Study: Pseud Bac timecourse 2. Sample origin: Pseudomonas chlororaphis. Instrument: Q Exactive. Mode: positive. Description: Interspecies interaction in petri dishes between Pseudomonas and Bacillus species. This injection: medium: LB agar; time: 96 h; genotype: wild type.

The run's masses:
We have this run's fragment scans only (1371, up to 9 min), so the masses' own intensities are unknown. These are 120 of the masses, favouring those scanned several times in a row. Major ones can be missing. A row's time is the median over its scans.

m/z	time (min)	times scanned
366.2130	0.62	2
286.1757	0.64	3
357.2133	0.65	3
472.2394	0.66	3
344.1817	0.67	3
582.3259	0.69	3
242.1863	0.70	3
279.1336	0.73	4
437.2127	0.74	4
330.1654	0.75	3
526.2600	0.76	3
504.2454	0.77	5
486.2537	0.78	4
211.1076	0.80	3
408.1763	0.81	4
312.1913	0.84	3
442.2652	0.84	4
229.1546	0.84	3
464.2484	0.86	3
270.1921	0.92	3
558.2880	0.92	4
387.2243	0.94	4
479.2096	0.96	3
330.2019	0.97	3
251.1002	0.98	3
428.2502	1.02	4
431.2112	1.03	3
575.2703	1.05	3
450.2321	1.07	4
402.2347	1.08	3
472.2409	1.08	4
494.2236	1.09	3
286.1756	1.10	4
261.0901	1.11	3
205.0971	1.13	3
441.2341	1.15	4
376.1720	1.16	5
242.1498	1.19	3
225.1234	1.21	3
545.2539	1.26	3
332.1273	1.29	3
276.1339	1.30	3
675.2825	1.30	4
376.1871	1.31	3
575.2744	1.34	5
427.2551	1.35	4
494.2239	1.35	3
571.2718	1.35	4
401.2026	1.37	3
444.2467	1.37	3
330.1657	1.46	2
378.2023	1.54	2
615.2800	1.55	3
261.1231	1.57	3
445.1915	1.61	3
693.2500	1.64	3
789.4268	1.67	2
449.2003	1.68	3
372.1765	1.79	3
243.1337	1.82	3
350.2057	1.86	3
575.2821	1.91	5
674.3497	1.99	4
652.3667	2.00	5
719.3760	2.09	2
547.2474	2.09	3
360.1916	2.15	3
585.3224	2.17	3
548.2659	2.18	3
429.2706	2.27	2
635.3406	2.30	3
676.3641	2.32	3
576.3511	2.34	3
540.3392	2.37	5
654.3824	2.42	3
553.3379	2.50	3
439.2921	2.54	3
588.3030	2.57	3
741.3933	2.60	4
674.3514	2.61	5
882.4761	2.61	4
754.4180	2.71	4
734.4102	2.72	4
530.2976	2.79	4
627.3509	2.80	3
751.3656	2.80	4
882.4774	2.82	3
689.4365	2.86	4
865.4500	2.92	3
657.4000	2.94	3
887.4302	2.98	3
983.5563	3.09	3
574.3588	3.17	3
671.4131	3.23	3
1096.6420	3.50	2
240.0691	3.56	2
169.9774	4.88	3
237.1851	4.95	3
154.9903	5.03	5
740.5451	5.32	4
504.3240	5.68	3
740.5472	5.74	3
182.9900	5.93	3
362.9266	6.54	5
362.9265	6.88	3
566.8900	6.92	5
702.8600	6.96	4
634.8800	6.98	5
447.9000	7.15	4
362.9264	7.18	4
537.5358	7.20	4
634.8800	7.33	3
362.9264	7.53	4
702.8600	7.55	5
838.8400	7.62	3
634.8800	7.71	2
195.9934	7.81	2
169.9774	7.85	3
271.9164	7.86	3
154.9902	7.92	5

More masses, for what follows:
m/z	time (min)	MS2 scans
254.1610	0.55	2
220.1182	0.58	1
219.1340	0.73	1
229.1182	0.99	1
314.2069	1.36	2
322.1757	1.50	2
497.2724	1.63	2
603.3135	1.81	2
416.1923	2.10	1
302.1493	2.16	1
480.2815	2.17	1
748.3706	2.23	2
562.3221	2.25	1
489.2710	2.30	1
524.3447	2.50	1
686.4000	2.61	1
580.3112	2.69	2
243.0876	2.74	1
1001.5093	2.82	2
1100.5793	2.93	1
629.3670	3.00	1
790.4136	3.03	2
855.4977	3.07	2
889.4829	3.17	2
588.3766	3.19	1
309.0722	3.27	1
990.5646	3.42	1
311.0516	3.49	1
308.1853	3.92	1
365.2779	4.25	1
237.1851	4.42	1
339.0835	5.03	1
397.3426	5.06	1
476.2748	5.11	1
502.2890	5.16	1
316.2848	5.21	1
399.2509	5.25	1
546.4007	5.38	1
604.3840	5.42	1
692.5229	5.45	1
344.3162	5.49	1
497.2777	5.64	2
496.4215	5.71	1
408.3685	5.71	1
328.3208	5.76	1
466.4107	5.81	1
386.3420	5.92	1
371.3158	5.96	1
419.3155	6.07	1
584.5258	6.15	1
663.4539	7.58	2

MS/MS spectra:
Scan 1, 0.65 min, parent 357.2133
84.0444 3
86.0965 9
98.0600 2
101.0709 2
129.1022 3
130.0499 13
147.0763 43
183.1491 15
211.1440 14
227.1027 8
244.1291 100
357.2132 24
[M+H]+ of C16H28N4O5; a weak lead is Ile-Pro-Gln, CCC(C)C(N)C(=O)N1CCCC1C(=O)NC(CCC(N)=O)C(=O)O or something close to it. Confidence 0.53.
Ranked candidates for C16H28N4O5 [M+H]+:
  Ile-Pro-Gln, CCC(C)C(N)C(=O)N1CCCC1C(=O)NC(CCC(N)=O)C(=O)O: 38%
  Leu-Pro-Gln, CC(C)CC(N)C(=O)N1CCCC1C(=O)NC(CCC(N)=O)C(=O)O: 20%
  other: 42%
Peak formulas, by exact mass:
  m/z 86.0965 C5H12N+
  m/z 130.0499 C5H8NO3+
  m/z 147.0763 C5H11N2O3+
  m/z 183.1491 C10H19N2O+
  m/z 211.1440 C11H19N2O2+
  m/z 227.1027 C10H15N2O4+
  m/z 244.1291 C10H18N3O4+
  m/z 357.2132 C16H29N4O5+ (precursor)

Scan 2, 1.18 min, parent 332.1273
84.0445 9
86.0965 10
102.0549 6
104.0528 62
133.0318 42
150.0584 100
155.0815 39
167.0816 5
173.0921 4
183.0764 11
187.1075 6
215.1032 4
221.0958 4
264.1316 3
[M+H-H2O]+ of C13H23N3O6S; a weak lead is Glu-Ala-Met, CSCCC(NC(=O)C(C)NC(=O)C(N)CCC(=O)O)C(=O)O or something close to it. Confidence 0.50.
Ranked candidates:
  Glu-Ala-Met, CSCCC(NC(=O)C(C)NC(=O)C(N)CCC(=O)O)C(=O)O as [M+H-H2O]+: 29%
  CSCCC(NC(=O)C(C)NC(=O)C1CCC(=O)N1)C(=O)O as [M+H]+ (in silico): 10%
  other: 61%
Peak formulas, by exact mass:
  m/z 84.0445 C4H6NO+
  m/z 86.0965 C5H12N+
  m/z 102.0549 C4H8NO2+
  m/z 104.0528 C4H10NS+
  m/z 133.0318 C5H9O2S+
  m/z 150.0584 C5H12NO2S+
  m/z 155.0815 C7H11N2O2+
  m/z 167.0816 C8H11N2O2+
  m/z 173.0921 C7H13N2O3+
  m/z 183.0764 C8H11N2O3+
  m/z 187.1075 C8H15N2O3+
  m/z 215.1032 C9H15N2O4+
  m/z 221.0958 C8H17N2O3S+

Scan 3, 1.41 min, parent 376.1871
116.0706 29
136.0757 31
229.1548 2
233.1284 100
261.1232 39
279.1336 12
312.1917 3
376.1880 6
Likely Pro-Tyr-Pro, O=C(NC(Cc1ccc(O)cc1)C(=O)N1CCCC1C(=O)O)C1CCCN1 or a close isomer (C19H25N3O5, [M+H]+). Confidence 0.73.
Peak formulas, by exact mass:
  m/z 116.0706 C5H10NO2+
  m/z 136.0757 C8H10NO+
  m/z 233.1284 C13H17N2O2+
  m/z 261.1232 C14H17N2O3+
  m/z 279.1336 C14H19N2O4+ (C5H7NO lost)
  m/z 376.1880 C19H26N3O5+ (precursor)

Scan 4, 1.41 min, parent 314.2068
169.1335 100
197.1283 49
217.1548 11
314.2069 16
Likely Pro-Val-Val, CC(C)C(NC(=O)C(NC(=O)C1CCCN1)C(C)C)C(=O)O or a close isomer (C15H27N3O4, [M+H]+). Confidence 0.79. Class: Polypeptides.
Peak formulas, by exact mass:
  m/z 169.1335 C9H17N2O+
  m/z 197.1283 C10H17N2O2+
  m/z 217.1548 C10H21N2O3+ (C5H7NO lost)
  m/z 314.2069 C15H28N3O4+ (precursor)

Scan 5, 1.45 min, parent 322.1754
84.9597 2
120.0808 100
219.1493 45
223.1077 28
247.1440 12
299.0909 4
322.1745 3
Likely Val-Phe-Gly, CC(C)C(N)C(=O)NC(Cc1ccccc1)C(=O)NCC(=O)O or a close isomer (C16H23N3O4, [M+H]+). Confidence 0.78. Class: Polypeptides.
Peak formulas, by exact mass:
  m/z 120.0808 C8H10N+
  m/z 219.1493 C13H19N2O+
  m/z 223.1077 C11H15N2O3+ (C5H9NO lost)
  m/z 247.1440 C14H19N2O2+ (C2H5NO2 lost)
  m/z 322.1745 C16H24N3O4+ (precursor)

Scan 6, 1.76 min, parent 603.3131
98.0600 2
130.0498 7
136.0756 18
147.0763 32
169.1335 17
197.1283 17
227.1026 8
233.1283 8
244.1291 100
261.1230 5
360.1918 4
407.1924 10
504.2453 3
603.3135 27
Likely CC(C)C(N)C(=O)N1CCCC1C(=O)NC(Cc1ccc(O)cc1)C(=O)N1CCCC1C(=O)NC(CCC(N)=O)C(=O)O or a close isomer (C29H42N6O8, [M+H]+). Confidence 0.78. Class: Polypeptides.
Peak formulas, by exact mass:
  m/z 130.0498 C5H8NO3+
  m/z 136.0756 C8H10NO+
  m/z 147.0763 C5H11N2O3+
  m/z 169.1335 C9H17N2O+
  m/z 197.1283 C10H17N2O2+
  m/z 227.1026 C10H15N2O4+
  m/z 233.1283 C13H17N2O2+
  m/z 244.1291 C10H18N3O4+
  m/z 261.1230 C14H17N2O3+
  m/z 407.1924 C19H27N4O6+
  m/z 603.3135 C29H43N6O8+ (precursor)

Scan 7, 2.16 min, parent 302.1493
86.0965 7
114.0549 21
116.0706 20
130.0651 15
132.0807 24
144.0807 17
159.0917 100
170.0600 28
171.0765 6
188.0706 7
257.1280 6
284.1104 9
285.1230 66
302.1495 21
Formula C16H19N3O3, ion [M+H]+. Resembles trp-pro (NC(Cc1c[nH]c2ccccc12)C(=O)N1CCCC1C(=O)O) but not peak for peak; possibly an isomer.
Peak formulas, by exact mass:
  m/z 132.0807 C9H10N+
  m/z 144.0807 C10H10N+
  m/z 159.0917 C10H11N2+
  m/z 170.0600 C11H8NO+
  m/z 257.1280 C15H17N2O2+ (CH3NO lost)
  m/z 285.1230 C16H17N2O3+ (NH3 lost)
  m/z 302.1495 C16H20N3O3+ (precursor)

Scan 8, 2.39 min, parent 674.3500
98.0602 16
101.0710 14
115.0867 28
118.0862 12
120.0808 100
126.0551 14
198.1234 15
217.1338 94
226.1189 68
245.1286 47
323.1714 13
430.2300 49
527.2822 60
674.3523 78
Likely CC(C)C(NC(=O)C(CO)NC(=O)C(CCC(N)=O)NC(=O)C1CCCN1C(=O)C1CCCN1C(=O)C(N)Cc1ccccc1)C(=O)O or a close isomer (C32H47N7O9, [M+H]+). Confidence 0.75. Class: Polypeptides.
Peak formulas, by exact mass:
  m/z 98.0602 C5H8NO+
  m/z 101.0710 C4H9N2O+
  m/z 115.0867 C5H11N2O+
  m/z 118.0862 C5H12NO2+
  m/z 120.0808 C8H10N+
  m/z 126.0551 C6H8NO2+
  m/z 198.1234 C9H16N3O2+
  m/z 217.1338 C13H17N2O+
  m/z 226.1189 C10H16N3O3+
  m/z 245.1286 C14H17N2O2+
  m/z 430.2300 C18H32N5O7+
  m/z 527.2822 C23H39N6O8+
  m/z 674.3523 C32H48N7O9+ (precursor)

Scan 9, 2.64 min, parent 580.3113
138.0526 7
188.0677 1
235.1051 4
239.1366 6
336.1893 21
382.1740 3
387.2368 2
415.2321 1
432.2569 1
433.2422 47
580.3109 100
Likely CC(C)C(N)C(=O)NC(C(=O)N1CCCC1C(=O)N1CCCC1C(=O)NC(Cc1ccccc1)C(=O)O)C(C)C or a close isomer (C29H43N5O6, [M+Na]+). Confidence 0.78. Class: Polypeptides.
Peak formulas, by exact mass:
  m/z 138.0526 C5H9NNaO2+
  m/z 235.1051 C10H16N2NaO3+
  m/z 239.1366 C10H20N2NaO3+
  m/z 387.2368 C19H32N4NaO3+
  m/z 433.2422 C20H34N4NaO5+
  m/z 580.3109 C29H43N5NaO6+ (precursor)

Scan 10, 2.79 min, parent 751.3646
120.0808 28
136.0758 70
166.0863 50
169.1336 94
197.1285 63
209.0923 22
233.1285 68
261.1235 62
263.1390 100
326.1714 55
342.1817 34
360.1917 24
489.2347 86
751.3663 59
Likely CC(C)C(NC(=O)C1CCCN1C(=O)C(N)Cc1ccc(O)cc1)C(=O)NC(CCC(=O)O)C(=O)N1CCCC1C(=O)NC(Cc1ccccc1)C(=O)O or a close isomer (C38H50N6O10, [M+H]+). Confidence 0.79. Class: Carboxylic acids and derivatives.
Peak formulas, by exact mass:
  m/z 120.0808 C8H10N+
  m/z 136.0758 C8H10NO+
  m/z 166.0863 C9H12NO2+
  m/z 169.1336 C9H17N2O+
  m/z 197.1285 C10H17N2O2+
  m/z 209.0923 C10H13N2O3+
  m/z 233.1285 C13H17N2O2+
  m/z 261.1235 C14H17N2O3+
  m/z 263.1390 C14H19N2O3+
  m/z 326.1714 C15H24N3O5+
  m/z 342.1817 C19H24N3O3+
  m/z 360.1917 C19H26N3O4+
  m/z 489.2347 C24H33N4O7+
  m/z 751.3663 C38H51N6O10+ (precursor)

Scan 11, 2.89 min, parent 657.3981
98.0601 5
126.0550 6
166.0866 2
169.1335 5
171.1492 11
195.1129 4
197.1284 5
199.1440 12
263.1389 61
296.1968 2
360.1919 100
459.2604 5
Likely CC(C)C(N)C(=O)NC(C(=O)NC(C(=O)N1CCCC1C(=O)N1CCCC1C(=O)NC(Cc1ccccc1)C(=O)O)C(C)C)C(C)C or a close isomer (C34H52N6O7, [M+H]+). Confidence 0.72. Class: Polypeptides.
Peak formulas, by exact mass:
  m/z 98.0601 C5H8NO+
  m/z 126.0550 C6H8NO2+
  m/z 169.1335 C9H17N2O+
  m/z 171.1492 C9H19N2O+
  m/z 195.1129 C10H15N2O2+
  m/z 197.1284 C10H17N2O2+
  m/z 199.1440 C10H19N2O2+
  m/z 263.1389 C14H19N2O3+
  m/z 360.1919 C19H26N3O4+
  m/z 459.2604 C24H35N4O5+

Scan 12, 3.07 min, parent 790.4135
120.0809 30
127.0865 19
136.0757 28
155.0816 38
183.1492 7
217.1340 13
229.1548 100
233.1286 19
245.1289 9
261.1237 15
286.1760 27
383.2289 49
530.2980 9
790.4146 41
Likely CCC(C)C(NC(=O)C1CCCN1C(=O)CNC(=O)C1CCCN1C(=O)C(Cc1ccccc1)NC(=O)C1CCCN1C(=O)C(N)Cc1ccc(O)cc1)C(=O)O or a close isomer (C41H55N7O9, [M+H]+). Confidence 0.72.
Peak formulas, by exact mass:
  m/z 120.0809 C8H10N+
  m/z 127.0865 C6H11N2O+
  m/z 136.0757 C8H10NO+
  m/z 155.0816 C7H11N2O2+
  m/z 183.1492 C10H19N2O+
  m/z 217.1340 C13H17N2O+
  m/z 229.1548 C11H21N2O3+
  m/z 233.1286 C13H17N2O2+
  m/z 245.1289 C14H17N2O2+
  m/z 261.1237 C14H17N2O3+
  m/z 286.1760 C13H24N3O4+
  m/z 530.2980 C27H40N5O6+
  m/z 790.4146 C41H56N7O9+ (precursor)

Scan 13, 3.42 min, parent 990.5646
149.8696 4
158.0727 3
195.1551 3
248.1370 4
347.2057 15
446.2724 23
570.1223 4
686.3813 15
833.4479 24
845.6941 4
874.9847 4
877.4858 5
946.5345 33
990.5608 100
[M+Na]+ of C49H77N9O11; a weak lead is CC(C)CC(NC(=O)C(Cc1ccccc1)NC(=O)C1CCCN1C(=O)C1CCCN1C(=O)C(NC(=O)C(NC(=O)C(NC(=O)C1CCCN1C(=O)C(N)C(C)O)C(C)C)C(C)C)C(C)C)C(=O)O or something close to it. Confidence 0.51. Class: Polypeptides.
Ranked candidates for C49H77N9O11 [M+Na]+:
  CC(C)CC(NC(=O)C(Cc1ccccc1)NC(=O)C1CCCN1C(=O)C1CCCN1C(=O)C(NC(=O)C(NC(=O)C(NC(=O)C1CCCN1C(=O)C(N)C(C)O)C(C)C)C(C)C)C(C)C)C(=O)O: 18%
  other: 82%
Peak formulas, by exact mass:
  m/z 570.1223 C23H20N7O11+
  m/z 946.5345 C47H73N9NaO10+ (C2H4O lost)
  m/z 990.5608 C49H77N9NaO11+ (precursor)

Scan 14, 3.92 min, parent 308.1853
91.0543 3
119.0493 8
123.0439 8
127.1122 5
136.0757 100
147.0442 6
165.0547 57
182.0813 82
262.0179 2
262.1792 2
[M+H]+, C17H25NO4, CCCCCCCC(=O)NC(Cc1ccc(O)cc1)C(=O)O, Tyr-C8:0 [level 2] Stereochemistry is not determined. Belongs to Organic acids and derivatives > Carboxylic acids and derivatives.
Peak formulas, by exact mass:
  m/z 91.0543 C7H7+ benzyl/tropylium
  m/z 119.0493 C8H7O+
  m/z 123.0439 C7H7O2+
  m/z 127.1122 C8H15O+
  m/z 136.0757 C8H10NO+ tyrosine immonium
  m/z 147.0442 C9H7O2+
  m/z 165.0547 C9H9O3+
  m/z 182.0813 C9H12NO3+
  m/z 262.1792 C16H24NO2+ (CH2O2 lost)

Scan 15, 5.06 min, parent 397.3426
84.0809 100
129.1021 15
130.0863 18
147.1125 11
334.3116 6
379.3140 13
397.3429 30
Probably FA 17:1 amide of lysine, C23H44N2O3, as [M+H]+. Confidence 0.78.
Peak formulas, by exact mass:
  m/z 84.0809 C5H10N+
  m/z 129.1021 C6H13N2O+
  m/z 130.0863 C6H12NO2+
  m/z 147.1125 C6H15N2O2+
  m/z 334.3116 C22H40NO+ (CH5NO2 lost)
  m/z 397.3429 C23H45N2O3+ (precursor)

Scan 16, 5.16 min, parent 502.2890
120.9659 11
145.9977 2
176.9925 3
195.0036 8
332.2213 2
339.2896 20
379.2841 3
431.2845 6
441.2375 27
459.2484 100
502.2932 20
Lipid LPE 18:1 (C23H46NO7P, [M+Na]+), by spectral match. The chain is known only by its carbons and double bonds. (lysophosphatidylethanolamine).
Peak formulas, by exact mass:
  m/z 145.9977 C2H6NNaO3P+
  m/z 176.9925 C3H7NaO5P+
  m/z 195.0036 C3H9NaO6P+
  m/z 339.2896 C21H39O3+
  m/z 441.2375 C21H39NaO6P+ (C2H7NO lost)
  m/z 459.2484 C21H41NaO7P+ (C2H5N lost)
  m/z 502.2932 C23H46NNaO7P+ (precursor)

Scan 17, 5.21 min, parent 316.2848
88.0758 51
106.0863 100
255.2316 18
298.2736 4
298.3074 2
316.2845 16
Likely N,N-bis(2-hydroxyethyl)tetradecanamide, CCCCCCCCCCCCCC(=O)N(CCO)CCO or a close isomer (C18H37NO3, [M+H]+). Confidence 0.73. Class: Fatty Acyls.
Peak formulas, by exact mass:
  m/z 88.0758 C4H10NO+
  m/z 106.0863 C4H12NO2+
  m/z 255.2316 C16H31O2+ (C2H7NO lost)
  m/z 316.2845 C18H38NO3+ (precursor)

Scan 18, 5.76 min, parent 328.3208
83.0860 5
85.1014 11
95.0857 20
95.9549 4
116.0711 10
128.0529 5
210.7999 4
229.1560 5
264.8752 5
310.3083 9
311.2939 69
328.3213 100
Likely NAE 18:0, CCCCCCCCCCCCCCCCCC(=O)NCCO or a close isomer (C20H41NO2, [M+H]+). Confidence 0.78. Class: Organonitrogen compounds.
Peak formulas, by exact mass:
  m/z 83.0860 C6H11+
  m/z 85.1014 C6H13+
  m/z 95.0857 C7H11+
  m/z 116.0711 C5H10NO2+
  m/z 311.2939 C20H39O2+ (NH3 lost)
  m/z 328.3213 C20H42NO2+ (precursor)

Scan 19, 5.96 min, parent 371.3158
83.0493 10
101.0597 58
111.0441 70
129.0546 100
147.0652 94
Di(2-ethylhexyl) adipate, C22H42O4, [M+H]+, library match (level 2). SMILES CCCCC(CC)COC(=O)CCCCC(=O)OCC(CC)CCCC.
Peak formulas, by exact mass:
  m/z 83.0493 C5H7O+
  m/z 101.0597 C5H9O2+
  m/z 111.0441 C6H7O2+
  m/z 129.0546 C6H9O3+
  m/z 147.0652 C6H11O4+

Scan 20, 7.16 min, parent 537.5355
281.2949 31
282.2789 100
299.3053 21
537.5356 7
Likely N-[2-(hexadecanoylamino)ethyl]hexadecanamide, CCCCCCCCCCCCCCCC(=O)NCCNC(=O)CCCCCCCCCCCCCCC or a close isomer (C34H68N2O2, [M+H]+). Confidence 0.73.
Peak formulas, by exact mass:
  m/z 281.2949 C18H37N2+
  m/z 282.2789 C18H36NO+
  m/z 299.3053 C18H39N2O+
  m/z 537.5356 C34H69N2O2+ (precursor)

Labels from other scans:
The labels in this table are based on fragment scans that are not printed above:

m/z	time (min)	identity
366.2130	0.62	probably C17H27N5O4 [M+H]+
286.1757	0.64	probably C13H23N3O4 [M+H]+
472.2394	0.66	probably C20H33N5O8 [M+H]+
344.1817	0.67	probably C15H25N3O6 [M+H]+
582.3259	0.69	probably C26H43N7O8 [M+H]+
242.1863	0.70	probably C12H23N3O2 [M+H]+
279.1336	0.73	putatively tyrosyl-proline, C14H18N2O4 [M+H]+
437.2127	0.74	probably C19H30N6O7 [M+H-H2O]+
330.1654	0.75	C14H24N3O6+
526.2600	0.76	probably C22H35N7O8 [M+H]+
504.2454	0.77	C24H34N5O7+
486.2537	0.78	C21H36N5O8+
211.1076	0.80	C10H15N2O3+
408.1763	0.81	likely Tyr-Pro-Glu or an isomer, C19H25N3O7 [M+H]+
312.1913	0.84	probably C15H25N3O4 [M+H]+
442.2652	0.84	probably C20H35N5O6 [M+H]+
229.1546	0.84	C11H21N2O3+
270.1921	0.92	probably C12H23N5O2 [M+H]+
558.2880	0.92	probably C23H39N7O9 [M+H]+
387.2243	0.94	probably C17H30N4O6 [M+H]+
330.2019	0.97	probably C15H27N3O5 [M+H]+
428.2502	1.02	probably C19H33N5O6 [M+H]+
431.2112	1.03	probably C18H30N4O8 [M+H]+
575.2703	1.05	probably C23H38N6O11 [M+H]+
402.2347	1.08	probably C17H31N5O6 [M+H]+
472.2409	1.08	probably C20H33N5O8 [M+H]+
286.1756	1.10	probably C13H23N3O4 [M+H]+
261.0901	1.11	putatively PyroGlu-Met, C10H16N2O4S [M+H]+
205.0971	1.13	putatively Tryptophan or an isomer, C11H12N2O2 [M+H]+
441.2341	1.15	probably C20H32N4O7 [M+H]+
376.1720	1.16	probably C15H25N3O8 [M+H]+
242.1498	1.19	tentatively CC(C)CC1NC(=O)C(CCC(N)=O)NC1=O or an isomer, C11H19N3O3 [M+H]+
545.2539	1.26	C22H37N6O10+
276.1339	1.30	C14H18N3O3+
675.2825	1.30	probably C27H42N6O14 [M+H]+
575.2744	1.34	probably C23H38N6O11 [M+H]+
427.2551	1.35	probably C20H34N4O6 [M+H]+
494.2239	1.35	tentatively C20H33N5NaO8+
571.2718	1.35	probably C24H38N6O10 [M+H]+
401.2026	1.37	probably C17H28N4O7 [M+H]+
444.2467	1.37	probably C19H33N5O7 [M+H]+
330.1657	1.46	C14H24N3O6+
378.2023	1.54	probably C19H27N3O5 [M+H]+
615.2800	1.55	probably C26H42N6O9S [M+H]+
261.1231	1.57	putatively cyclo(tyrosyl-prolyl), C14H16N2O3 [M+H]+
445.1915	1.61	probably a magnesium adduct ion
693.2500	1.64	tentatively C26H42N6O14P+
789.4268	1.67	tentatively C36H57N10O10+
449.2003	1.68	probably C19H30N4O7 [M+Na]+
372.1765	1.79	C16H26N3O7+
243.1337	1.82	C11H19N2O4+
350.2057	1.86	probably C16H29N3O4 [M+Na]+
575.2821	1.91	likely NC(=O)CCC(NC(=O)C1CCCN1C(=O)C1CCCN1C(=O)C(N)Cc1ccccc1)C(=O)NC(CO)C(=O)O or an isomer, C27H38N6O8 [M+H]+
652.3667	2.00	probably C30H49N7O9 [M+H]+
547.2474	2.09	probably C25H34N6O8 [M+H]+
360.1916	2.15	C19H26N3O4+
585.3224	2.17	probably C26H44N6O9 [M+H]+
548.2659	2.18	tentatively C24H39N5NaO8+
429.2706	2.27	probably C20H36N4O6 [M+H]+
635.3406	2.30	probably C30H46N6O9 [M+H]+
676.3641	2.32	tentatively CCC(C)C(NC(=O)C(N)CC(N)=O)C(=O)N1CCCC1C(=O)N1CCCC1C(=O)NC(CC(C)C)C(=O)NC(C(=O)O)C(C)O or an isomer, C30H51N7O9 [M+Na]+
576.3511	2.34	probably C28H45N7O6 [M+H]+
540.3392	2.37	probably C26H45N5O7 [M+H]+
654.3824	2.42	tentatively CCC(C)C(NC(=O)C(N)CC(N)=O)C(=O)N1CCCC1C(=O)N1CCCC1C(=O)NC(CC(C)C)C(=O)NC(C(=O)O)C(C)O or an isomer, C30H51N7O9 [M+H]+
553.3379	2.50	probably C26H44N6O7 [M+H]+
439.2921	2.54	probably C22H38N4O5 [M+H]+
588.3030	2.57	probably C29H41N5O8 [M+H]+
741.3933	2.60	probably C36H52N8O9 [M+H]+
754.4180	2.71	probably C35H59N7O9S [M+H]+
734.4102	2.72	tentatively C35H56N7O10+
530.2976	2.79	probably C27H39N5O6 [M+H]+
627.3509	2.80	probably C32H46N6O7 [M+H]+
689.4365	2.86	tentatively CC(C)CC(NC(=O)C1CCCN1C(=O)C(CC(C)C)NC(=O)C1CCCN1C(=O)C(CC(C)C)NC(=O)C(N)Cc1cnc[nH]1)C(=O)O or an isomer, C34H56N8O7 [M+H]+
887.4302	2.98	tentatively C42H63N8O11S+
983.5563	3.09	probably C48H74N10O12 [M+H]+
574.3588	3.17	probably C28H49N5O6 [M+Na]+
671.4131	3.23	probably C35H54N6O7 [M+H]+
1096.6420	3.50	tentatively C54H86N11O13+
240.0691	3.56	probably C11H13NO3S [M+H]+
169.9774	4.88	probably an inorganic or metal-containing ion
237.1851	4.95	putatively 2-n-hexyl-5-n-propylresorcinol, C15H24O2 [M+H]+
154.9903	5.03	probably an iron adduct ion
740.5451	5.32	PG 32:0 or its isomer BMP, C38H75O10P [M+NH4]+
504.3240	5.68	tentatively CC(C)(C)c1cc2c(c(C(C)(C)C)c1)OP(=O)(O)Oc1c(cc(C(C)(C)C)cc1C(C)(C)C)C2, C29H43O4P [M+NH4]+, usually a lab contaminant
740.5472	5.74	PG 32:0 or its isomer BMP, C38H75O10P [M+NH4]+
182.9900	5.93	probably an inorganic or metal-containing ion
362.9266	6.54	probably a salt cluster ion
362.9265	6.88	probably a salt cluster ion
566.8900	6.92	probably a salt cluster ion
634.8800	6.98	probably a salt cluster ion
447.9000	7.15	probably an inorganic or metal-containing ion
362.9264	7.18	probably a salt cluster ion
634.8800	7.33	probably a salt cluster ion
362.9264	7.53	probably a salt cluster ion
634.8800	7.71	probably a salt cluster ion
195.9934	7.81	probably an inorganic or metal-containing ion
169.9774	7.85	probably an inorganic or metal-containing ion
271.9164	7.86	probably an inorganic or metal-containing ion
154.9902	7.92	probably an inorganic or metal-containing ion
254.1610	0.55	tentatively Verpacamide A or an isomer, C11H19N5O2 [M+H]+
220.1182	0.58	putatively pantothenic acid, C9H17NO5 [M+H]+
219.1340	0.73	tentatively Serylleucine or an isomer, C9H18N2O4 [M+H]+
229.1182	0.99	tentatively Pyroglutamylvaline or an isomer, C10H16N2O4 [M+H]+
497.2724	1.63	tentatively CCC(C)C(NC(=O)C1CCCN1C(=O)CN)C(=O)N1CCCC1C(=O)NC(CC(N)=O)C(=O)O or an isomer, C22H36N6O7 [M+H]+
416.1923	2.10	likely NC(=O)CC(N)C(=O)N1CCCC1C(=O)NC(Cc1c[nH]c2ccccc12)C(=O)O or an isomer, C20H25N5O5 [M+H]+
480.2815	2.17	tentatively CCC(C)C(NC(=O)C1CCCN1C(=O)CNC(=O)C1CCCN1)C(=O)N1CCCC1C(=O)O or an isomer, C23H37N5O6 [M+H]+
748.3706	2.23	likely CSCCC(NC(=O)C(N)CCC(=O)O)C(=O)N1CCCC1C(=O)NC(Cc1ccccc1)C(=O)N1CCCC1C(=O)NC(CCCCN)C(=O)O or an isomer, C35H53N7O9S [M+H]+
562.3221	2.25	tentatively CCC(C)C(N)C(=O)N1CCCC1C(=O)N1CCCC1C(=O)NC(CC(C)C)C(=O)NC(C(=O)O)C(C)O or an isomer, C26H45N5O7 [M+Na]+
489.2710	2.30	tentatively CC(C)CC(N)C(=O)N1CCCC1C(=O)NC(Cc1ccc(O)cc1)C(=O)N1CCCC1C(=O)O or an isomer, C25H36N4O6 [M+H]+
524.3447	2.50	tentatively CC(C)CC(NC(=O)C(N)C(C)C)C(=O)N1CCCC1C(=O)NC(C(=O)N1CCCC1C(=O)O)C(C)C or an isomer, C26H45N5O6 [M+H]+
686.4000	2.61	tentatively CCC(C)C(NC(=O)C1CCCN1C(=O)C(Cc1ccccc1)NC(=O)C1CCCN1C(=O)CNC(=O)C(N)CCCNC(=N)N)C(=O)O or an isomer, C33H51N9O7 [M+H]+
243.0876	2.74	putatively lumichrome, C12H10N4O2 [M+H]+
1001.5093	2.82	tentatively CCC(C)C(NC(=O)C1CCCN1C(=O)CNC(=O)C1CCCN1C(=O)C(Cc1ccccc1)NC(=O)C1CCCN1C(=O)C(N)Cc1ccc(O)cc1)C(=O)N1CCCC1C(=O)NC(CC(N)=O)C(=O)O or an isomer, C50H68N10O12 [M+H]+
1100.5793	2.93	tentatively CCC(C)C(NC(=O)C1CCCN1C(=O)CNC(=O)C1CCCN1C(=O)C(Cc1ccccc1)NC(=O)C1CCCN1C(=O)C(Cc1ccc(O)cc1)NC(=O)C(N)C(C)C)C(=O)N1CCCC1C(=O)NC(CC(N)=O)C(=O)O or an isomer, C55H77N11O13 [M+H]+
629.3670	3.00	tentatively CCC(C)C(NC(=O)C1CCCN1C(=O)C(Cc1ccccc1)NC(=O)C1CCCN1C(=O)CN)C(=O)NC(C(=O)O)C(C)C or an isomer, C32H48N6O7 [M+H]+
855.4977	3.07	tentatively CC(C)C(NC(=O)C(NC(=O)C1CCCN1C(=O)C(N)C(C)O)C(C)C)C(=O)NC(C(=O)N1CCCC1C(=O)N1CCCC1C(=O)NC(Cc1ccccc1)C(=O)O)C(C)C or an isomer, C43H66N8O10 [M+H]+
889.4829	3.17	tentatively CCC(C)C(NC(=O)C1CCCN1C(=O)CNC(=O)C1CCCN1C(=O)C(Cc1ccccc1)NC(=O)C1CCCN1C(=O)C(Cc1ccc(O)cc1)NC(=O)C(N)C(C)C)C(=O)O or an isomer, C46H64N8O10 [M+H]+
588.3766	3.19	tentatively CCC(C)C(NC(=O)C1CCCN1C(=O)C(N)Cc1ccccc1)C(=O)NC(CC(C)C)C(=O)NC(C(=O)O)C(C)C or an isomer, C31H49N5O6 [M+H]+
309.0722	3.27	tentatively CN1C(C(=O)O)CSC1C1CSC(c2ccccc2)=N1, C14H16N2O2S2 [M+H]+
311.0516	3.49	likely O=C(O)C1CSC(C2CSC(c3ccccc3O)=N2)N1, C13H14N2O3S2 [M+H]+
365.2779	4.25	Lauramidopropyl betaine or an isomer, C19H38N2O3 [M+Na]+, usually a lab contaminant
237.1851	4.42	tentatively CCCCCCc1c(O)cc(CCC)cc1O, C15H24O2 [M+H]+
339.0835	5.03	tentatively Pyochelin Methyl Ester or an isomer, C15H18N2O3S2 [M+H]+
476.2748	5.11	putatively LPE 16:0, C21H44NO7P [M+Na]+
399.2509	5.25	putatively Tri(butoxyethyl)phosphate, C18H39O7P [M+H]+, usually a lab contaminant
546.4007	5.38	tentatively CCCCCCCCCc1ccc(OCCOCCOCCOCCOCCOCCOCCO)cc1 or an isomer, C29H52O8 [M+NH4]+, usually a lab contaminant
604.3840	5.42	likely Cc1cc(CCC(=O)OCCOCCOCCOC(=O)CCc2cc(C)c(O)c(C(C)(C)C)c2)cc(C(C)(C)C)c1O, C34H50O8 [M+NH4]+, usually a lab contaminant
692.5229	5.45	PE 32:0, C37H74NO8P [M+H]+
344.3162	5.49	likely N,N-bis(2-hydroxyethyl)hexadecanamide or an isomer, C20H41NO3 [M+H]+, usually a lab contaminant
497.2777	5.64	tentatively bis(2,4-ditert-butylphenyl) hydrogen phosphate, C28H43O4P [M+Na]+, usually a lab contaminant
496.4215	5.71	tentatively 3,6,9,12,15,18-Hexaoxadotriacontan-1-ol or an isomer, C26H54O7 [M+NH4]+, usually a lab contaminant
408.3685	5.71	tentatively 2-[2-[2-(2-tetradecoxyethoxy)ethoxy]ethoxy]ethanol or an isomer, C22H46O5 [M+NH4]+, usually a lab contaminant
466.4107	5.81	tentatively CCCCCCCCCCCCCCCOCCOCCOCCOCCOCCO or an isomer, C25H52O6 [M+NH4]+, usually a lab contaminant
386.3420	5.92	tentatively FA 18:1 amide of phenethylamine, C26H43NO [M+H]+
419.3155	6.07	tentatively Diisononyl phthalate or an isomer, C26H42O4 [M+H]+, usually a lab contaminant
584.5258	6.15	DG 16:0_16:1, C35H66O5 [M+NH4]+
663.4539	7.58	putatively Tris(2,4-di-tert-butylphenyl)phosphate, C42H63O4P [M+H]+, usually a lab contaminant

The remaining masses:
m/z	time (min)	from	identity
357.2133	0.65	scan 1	tentatively Ile-Pro-Gln or an isomer, C16H28N4O5 [M+H]+
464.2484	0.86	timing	probably [M+Na]+ of the molecule that gives 442.2652 (C20H35N5O6)
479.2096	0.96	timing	probably [2M+Na]+ of the molecule that gives 229.1182 (tentatively Pyroglutamylvaline or an isomer)
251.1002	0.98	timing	probably [M+Na]+ of the molecule that gives 229.1182 (tentatively Pyroglutamylvaline or an isomer)
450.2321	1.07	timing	probably [M+Na]+ of the molecule that gives 428.2502 (C19H33N5O6)
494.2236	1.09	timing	probably [M+Na]+ of the molecule that gives 472.2409 (C20H33N5O8)
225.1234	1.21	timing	probably [M+H-NH3]+ of the molecule that gives 242.1498 (tentatively CC(C)CC1NC(=O)C(CCC(N)=O)NC1=O or an isomer)
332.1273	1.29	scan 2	tentatively Glu-Ala-Met or an isomer, C13H23N3O6S [M+H-H2O]+
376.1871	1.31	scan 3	likely Pro-Tyr-Pro or an isomer, C19H25N3O5 [M+H]+
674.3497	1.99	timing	probably [M+Na]+ of the molecule that gives 652.3667 (C30H49N7O9)
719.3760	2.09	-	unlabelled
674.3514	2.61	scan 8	likely CC(C)C(NC(=O)C(CO)NC(=O)C(CCC(N)=O)NC(=O)C1CCCN1C(=O)C1CCCN1C(=O)C(N)Cc1ccccc1)C(=O)O or an isomer, C32H47N7O9 [M+H]+
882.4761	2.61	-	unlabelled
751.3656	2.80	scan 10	likely CC(C)C(NC(=O)C1CCCN1C(=O)C(N)Cc1ccc(O)cc1)C(=O)NC(CCC(=O)O)C(=O)N1CCCC1C(=O)NC(Cc1ccccc1)C(=O)O or an isomer, C38H50N6O10 [M+H]+
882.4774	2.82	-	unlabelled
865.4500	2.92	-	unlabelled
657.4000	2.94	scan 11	likely CC(C)C(N)C(=O)NC(C(=O)NC(C(=O)N1CCCC1C(=O)N1CCCC1C(=O)NC(Cc1ccccc1)C(=O)O)C(C)C)C(C)C or an isomer, C34H52N6O7 [M+H]+
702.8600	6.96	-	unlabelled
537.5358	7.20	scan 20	likely N-[2-(hexadecanoylamino)ethyl]hexadecanamide or an isomer, C34H68N2O2 [M+H]+, usually a lab contaminant
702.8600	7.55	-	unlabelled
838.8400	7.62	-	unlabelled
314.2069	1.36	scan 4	likely Pro-Val-Val or an isomer, C15H27N3O4 [M+H]+
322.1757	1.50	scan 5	likely Val-Phe-Gly or an isomer, C16H23N3O4 [M+H]+
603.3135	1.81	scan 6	likely CC(C)C(N)C(=O)N1CCCC1C(=O)NC(Cc1ccc(O)cc1)C(=O)N1CCCC1C(=O)NC(CCC(N)=O)C(=O)O or an isomer, C29H42N6O8 [M+H]+
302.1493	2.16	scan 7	tentatively trp-pro or an isomer, C16H19N3O3 [M+H]+
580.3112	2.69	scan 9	likely CC(C)C(N)C(=O)NC(C(=O)N1CCCC1C(=O)N1CCCC1C(=O)NC(Cc1ccccc1)C(=O)O)C(C)C or an isomer, C29H43N5O6 [M+Na]+
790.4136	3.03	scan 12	likely CCC(C)C(NC(=O)C1CCCN1C(=O)CNC(=O)C1CCCN1C(=O)C(Cc1ccccc1)NC(=O)C1CCCN1C(=O)C(N)Cc1ccc(O)cc1)C(=O)O or an isomer, C41H55N7O9 [M+H]+
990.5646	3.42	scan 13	tentatively CC(C)CC(NC(=O)C(Cc1ccccc1)NC(=O)C1CCCN1C(=O)C1CCCN1C(=O)C(NC(=O)C(NC(=O)C(NC(=O)C1CCCN1C(=O)C(N)C(C)O)C(C)C)C(C)C)C(C)C)C(=O)O or an isomer, C49H77N9O11 [M+Na]+
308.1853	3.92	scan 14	putatively Tyr-C8:0, C17H25NO4 [M+H]+
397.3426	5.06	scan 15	likely FA 17:1 amide of lysine, C23H44N2O3 [M+H]+
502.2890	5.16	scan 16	putatively LPE 18:1, C23H46NO7P [M+Na]+
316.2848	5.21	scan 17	likely N,N-bis(2-hydroxyethyl)tetradecanamide or an isomer, C18H37NO3 [M+H]+, usually a lab contaminant
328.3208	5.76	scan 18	likely NAE 18:0 or an isomer, C20H41NO2 [M+H]+
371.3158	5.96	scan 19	putatively Di(2-ethylhexyl) adipate, C22H42O4 [M+H]+, usually a lab contaminant

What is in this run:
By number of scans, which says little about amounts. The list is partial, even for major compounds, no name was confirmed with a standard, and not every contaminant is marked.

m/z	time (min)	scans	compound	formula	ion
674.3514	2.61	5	likely CC(C)C(NC(=O)C(CO)NC(=O)C(CCC(N)=O)NC(=O)C1CCCN1C(=O)C1CCCN1C(=O)C(N)Cc1ccccc1)C(=O)O or an isomer	C32H47N7O9	[M+H]+
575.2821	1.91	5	likely NC(=O)CCC(NC(=O)C1CCCN1C(=O)C1CCCN1C(=O)C(N)Cc1ccccc1)C(=O)NC(CO)C(=O)O or an isomer	C27H38N6O8	[M+H]+
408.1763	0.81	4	likely Tyr-Pro-Glu or an isomer	C19H25N3O7	[M+H]+
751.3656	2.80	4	likely CC(C)C(NC(=O)C1CCCN1C(=O)C(N)Cc1ccc(O)cc1)C(=O)NC(CCC(=O)O)C(=O)N1CCCC1C(=O)NC(Cc1ccccc1)C(=O)O or an isomer	C38H50N6O10	[M+H]+
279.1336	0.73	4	putatively tyrosyl-proline	C14H18N2O4	[M+H]+
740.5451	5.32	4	PG 32:0 or its isomer BMP	C38H75O10P	[M+NH4]+
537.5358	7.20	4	likely N-[2-(hexadecanoylamino)ethyl]hexadecanamide or an isomer, usually a lab contaminant	C34H68N2O2	[M+H]+
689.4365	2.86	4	tentatively CC(C)CC(NC(=O)C1CCCN1C(=O)C(CC(C)C)NC(=O)C1CCCN1C(=O)C(CC(C)C)NC(=O)C(N)Cc1cnc[nH]1)C(=O)O or an isomer	C34H56N8O7	[M+H]+
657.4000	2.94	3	likely CC(C)C(N)C(=O)NC(C(=O)NC(C(=O)N1CCCC1C(=O)N1CCCC1C(=O)NC(Cc1ccccc1)C(=O)O)C(C)C)C(C)C or an isomer	C34H52N6O7	[M+H]+
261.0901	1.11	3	putatively PyroGlu-Met	C10H16N2O4S	[M+H]+
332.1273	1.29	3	tentatively Glu-Ala-Met or an isomer	C13H23N3O6S	[M+H-H2O]+
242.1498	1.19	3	tentatively CC(C)CC1NC(=O)C(CCC(N)=O)NC1=O or an isomer	C11H19N3O3	[M+H]+
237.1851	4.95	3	putatively 2-n-hexyl-5-n-propylresorcinol	C15H24O2	[M+H]+
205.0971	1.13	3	putatively Tryptophan or an isomer	C11H12N2O2	[M+H]+
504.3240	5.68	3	tentatively CC(C)(C)c1cc2c(c(C(C)(C)C)c1)OP(=O)(O)Oc1c(cc(C(C)(C)C)cc1C(C)(C)C)C2, usually a lab contaminant	C29H43O4P	[M+NH4]+
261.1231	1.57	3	putatively cyclo(tyrosyl-prolyl)	C14H16N2O3	[M+H]+
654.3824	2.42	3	tentatively CCC(C)C(NC(=O)C(N)CC(N)=O)C(=O)N1CCCC1C(=O)N1CCCC1C(=O)NC(CC(C)C)C(=O)NC(C(=O)O)C(C)O or an isomer	C30H51N7O9	[M+H]+
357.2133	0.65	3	tentatively Ile-Pro-Gln or an isomer	C16H28N4O5	[M+H]+
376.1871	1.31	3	likely Pro-Tyr-Pro or an isomer	C19H25N3O5	[M+H]+
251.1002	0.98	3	tentatively Pyroglutamylvaline or an isomer	C10H16N2O4	probably [M+Na]+
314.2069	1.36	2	likely Pro-Val-Val or an isomer	C15H27N3O4	[M+H]+
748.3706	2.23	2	likely CSCCC(NC(=O)C(N)CCC(=O)O)C(=O)N1CCCC1C(=O)NC(Cc1ccccc1)C(=O)N1CCCC1C(=O)NC(CCCCN)C(=O)O or an isomer	C35H53N7O9S	[M+H]+
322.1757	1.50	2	likely Val-Phe-Gly or an isomer	C16H23N3O4	[M+H]+
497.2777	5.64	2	tentatively bis(2,4-ditert-butylphenyl) hydrogen phosphate, usually a lab contaminant	C28H43O4P	[M+Na]+
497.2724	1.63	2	tentatively CCC(C)C(NC(=O)C1CCCN1C(=O)CN)C(=O)N1CCCC1C(=O)NC(CC(N)=O)C(=O)O or an isomer	C22H36N6O7	[M+H]+
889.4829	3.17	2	tentatively CCC(C)C(NC(=O)C1CCCN1C(=O)CNC(=O)C1CCCN1C(=O)C(Cc1ccccc1)NC(=O)C1CCCN1C(=O)C(Cc1ccc(O)cc1)NC(=O)C(N)C(C)C)C(=O)O or an isomer	C46H64N8O10	[M+H]+
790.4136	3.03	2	likely CCC(C)C(NC(=O)C1CCCN1C(=O)CNC(=O)C1CCCN1C(=O)C(Cc1ccccc1)NC(=O)C1CCCN1C(=O)C(N)Cc1ccc(O)cc1)C(=O)O or an isomer	C41H55N7O9	[M+H]+
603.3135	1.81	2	likely CC(C)C(N)C(=O)N1CCCC1C(=O)NC(Cc1ccc(O)cc1)C(=O)N1CCCC1C(=O)NC(CCC(N)=O)C(=O)O or an isomer	C29H42N6O8	[M+H]+
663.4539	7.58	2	putatively Tris(2,4-di-tert-butylphenyl)phosphate, usually a lab contaminant	C42H63O4P	[M+H]+
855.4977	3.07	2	tentatively CC(C)C(NC(=O)C(NC(=O)C1CCCN1C(=O)C(N)C(C)O)C(C)C)C(=O)NC(C(=O)N1CCCC1C(=O)N1CCCC1C(=O)NC(Cc1ccccc1)C(=O)O)C(C)C or an isomer	C43H66N8O10	[M+H]+
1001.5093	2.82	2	tentatively CCC(C)C(NC(=O)C1CCCN1C(=O)CNC(=O)C1CCCN1C(=O)C(Cc1ccccc1)NC(=O)C1CCCN1C(=O)C(N)Cc1ccc(O)cc1)C(=O)N1CCCC1C(=O)NC(CC(N)=O)C(=O)O or an isomer	C50H68N10O12	[M+H]+
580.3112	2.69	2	likely CC(C)C(N)C(=O)NC(C(=O)N1CCCC1C(=O)N1CCCC1C(=O)NC(Cc1ccccc1)C(=O)O)C(C)C or an isomer	C29H43N5O6	[M+Na]+
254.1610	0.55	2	tentatively Verpacamide A or an isomer	C11H19N5O2	[M+H]+
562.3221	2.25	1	tentatively CCC(C)C(N)C(=O)N1CCCC1C(=O)N1CCCC1C(=O)NC(CC(C)C)C(=O)NC(C(=O)O)C(C)O or an isomer	C26H45N5O7	[M+Na]+
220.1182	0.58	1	putatively pantothenic acid	C9H17NO5	[M+H]+
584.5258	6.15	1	DG 16:0_16:1	C35H66O5	[M+NH4]+
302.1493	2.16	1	tentatively trp-pro or an isomer	C16H19N3O3	[M+H]+
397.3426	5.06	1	likely FA 17:1 amide of lysine	C23H44N2O3	[M+H]+
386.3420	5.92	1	tentatively FA 18:1 amide of phenethylamine	C26H43NO	[M+H]+
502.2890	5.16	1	putatively LPE 18:1	C23H46NO7P	[M+Na]+
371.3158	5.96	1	putatively Di(2-ethylhexyl) adipate, usually a lab contaminant	C22H42O4	[M+H]+
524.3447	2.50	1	tentatively CC(C)CC(NC(=O)C(N)C(C)C)C(=O)N1CCCC1C(=O)NC(C(=O)N1CCCC1C(=O)O)C(C)C or an isomer	C26H45N5O6	[M+H]+
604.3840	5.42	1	likely Cc1cc(CCC(=O)OCCOCCOCCOC(=O)CCc2cc(C)c(O)c(C(C)(C)C)c2)cc(C(C)(C)C)c1O, usually a lab contaminant	C34H50O8	[M+NH4]+
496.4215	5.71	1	tentatively 3,6,9,12,15,18-Hexaoxadotriacontan-1-ol or an isomer, usually a lab contaminant	C26H54O7	[M+NH4]+
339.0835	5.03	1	tentatively Pyochelin Methyl Ester or an isomer	C15H18N2O3S2	[M+H]+
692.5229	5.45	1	PE 32:0	C37H74NO8P	[M+H]+
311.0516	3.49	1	likely O=C(O)C1CSC(C2CSC(c3ccccc3O)=N2)N1	C13H14N2O3S2	[M+H]+
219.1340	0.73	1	tentatively Serylleucine or an isomer	C9H18N2O4	[M+H]+
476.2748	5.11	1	putatively LPE 16:0	C21H44NO7P	[M+Na]+
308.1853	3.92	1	putatively Tyr-C8:0	C17H25NO4	[M+H]+
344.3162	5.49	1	likely N,N-bis(2-hydroxyethyl)hexadecanamide or an isomer, usually a lab contaminant	C20H41NO3	[M+H]+
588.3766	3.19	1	tentatively CCC(C)C(NC(=O)C1CCCN1C(=O)C(N)Cc1ccccc1)C(=O)NC(CC(C)C)C(=O)NC(C(=O)O)C(C)C or an isomer	C31H49N5O6	[M+H]+
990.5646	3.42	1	tentatively CC(C)CC(NC(=O)C(Cc1ccccc1)NC(=O)C1CCCN1C(=O)C1CCCN1C(=O)C(NC(=O)C(NC(=O)C(NC(=O)C1CCCN1C(=O)C(N)C(C)O)C(C)C)C(C)C)C(C)C)C(=O)O or an isomer	C49H77N9O11	[M+Na]+
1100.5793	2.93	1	tentatively CCC(C)C(NC(=O)C1CCCN1C(=O)CNC(=O)C1CCCN1C(=O)C(Cc1ccccc1)NC(=O)C1CCCN1C(=O)C(Cc1ccc(O)cc1)NC(=O)C(N)C(C)C)C(=O)N1CCCC1C(=O)NC(CC(N)=O)C(=O)O or an isomer	C55H77N11O13	[M+H]+
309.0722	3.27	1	tentatively CN1C(C(=O)O)CSC1C1CSC(c2ccccc2)=N1	C14H16N2O2S2	[M+H]+
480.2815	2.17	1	tentatively CCC(C)C(NC(=O)C1CCCN1C(=O)CNC(=O)C1CCCN1)C(=O)N1CCCC1C(=O)O or an isomer	C23H37N5O6	[M+H]+
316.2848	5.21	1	likely N,N-bis(2-hydroxyethyl)tetradecanamide or an isomer, usually a lab contaminant	C18H37NO3	[M+H]+
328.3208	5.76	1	likely NAE 18:0 or an isomer	C20H41NO2	[M+H]+
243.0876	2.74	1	putatively lumichrome	C12H10N4O2	[M+H]+
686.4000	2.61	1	tentatively CCC(C)C(NC(=O)C1CCCN1C(=O)C(Cc1ccccc1)NC(=O)C1CCCN1C(=O)CNC(=O)C(N)CCCNC(=N)N)C(=O)O or an isomer	C33H51N9O7	[M+H]+
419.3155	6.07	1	tentatively Diisononyl phthalate or an isomer, usually a lab contaminant	C26H42O4	[M+H]+
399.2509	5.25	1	putatively Tri(butoxyethyl)phosphate, usually a lab contaminant	C18H39O7P	[M+H]+
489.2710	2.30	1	tentatively CC(C)CC(N)C(=O)N1CCCC1C(=O)NC(Cc1ccc(O)cc1)C(=O)N1CCCC1C(=O)O or an isomer	C25H36N4O6	[M+H]+
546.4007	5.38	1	tentatively CCCCCCCCCc1ccc(OCCOCCOCCOCCOCCOCCOCCO)cc1 or an isomer, usually a lab contaminant	C29H52O8	[M+NH4]+
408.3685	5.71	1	tentatively 2-[2-[2-(2-tetradecoxyethoxy)ethoxy]ethoxy]ethanol or an isomer, usually a lab contaminant	C22H46O5	[M+NH4]+
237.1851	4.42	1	tentatively CCCCCCc1c(O)cc(CCC)cc1O	C15H24O2	[M+H]+
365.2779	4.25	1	Lauramidopropyl betaine or an isomer, usually a lab contaminant	C19H38N2O3	[M+Na]+
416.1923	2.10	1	likely NC(=O)CC(N)C(=O)N1CCCC1C(=O)NC(Cc1c[nH]c2ccccc12)C(=O)O or an isomer	C20H25N5O5	[M+H]+
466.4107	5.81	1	tentatively CCCCCCCCCCCCCCCOCCOCCOCCOCCOCCO or an isomer, usually a lab contaminant	C25H52O6	[M+NH4]+
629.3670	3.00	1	tentatively CCC(C)C(NC(=O)C1CCCN1C(=O)C(Cc1ccccc1)NC(=O)C1CCCN1C(=O)CN)C(=O)NC(C(=O)O)C(C)C or an isomer	C32H48N6O7	[M+H]+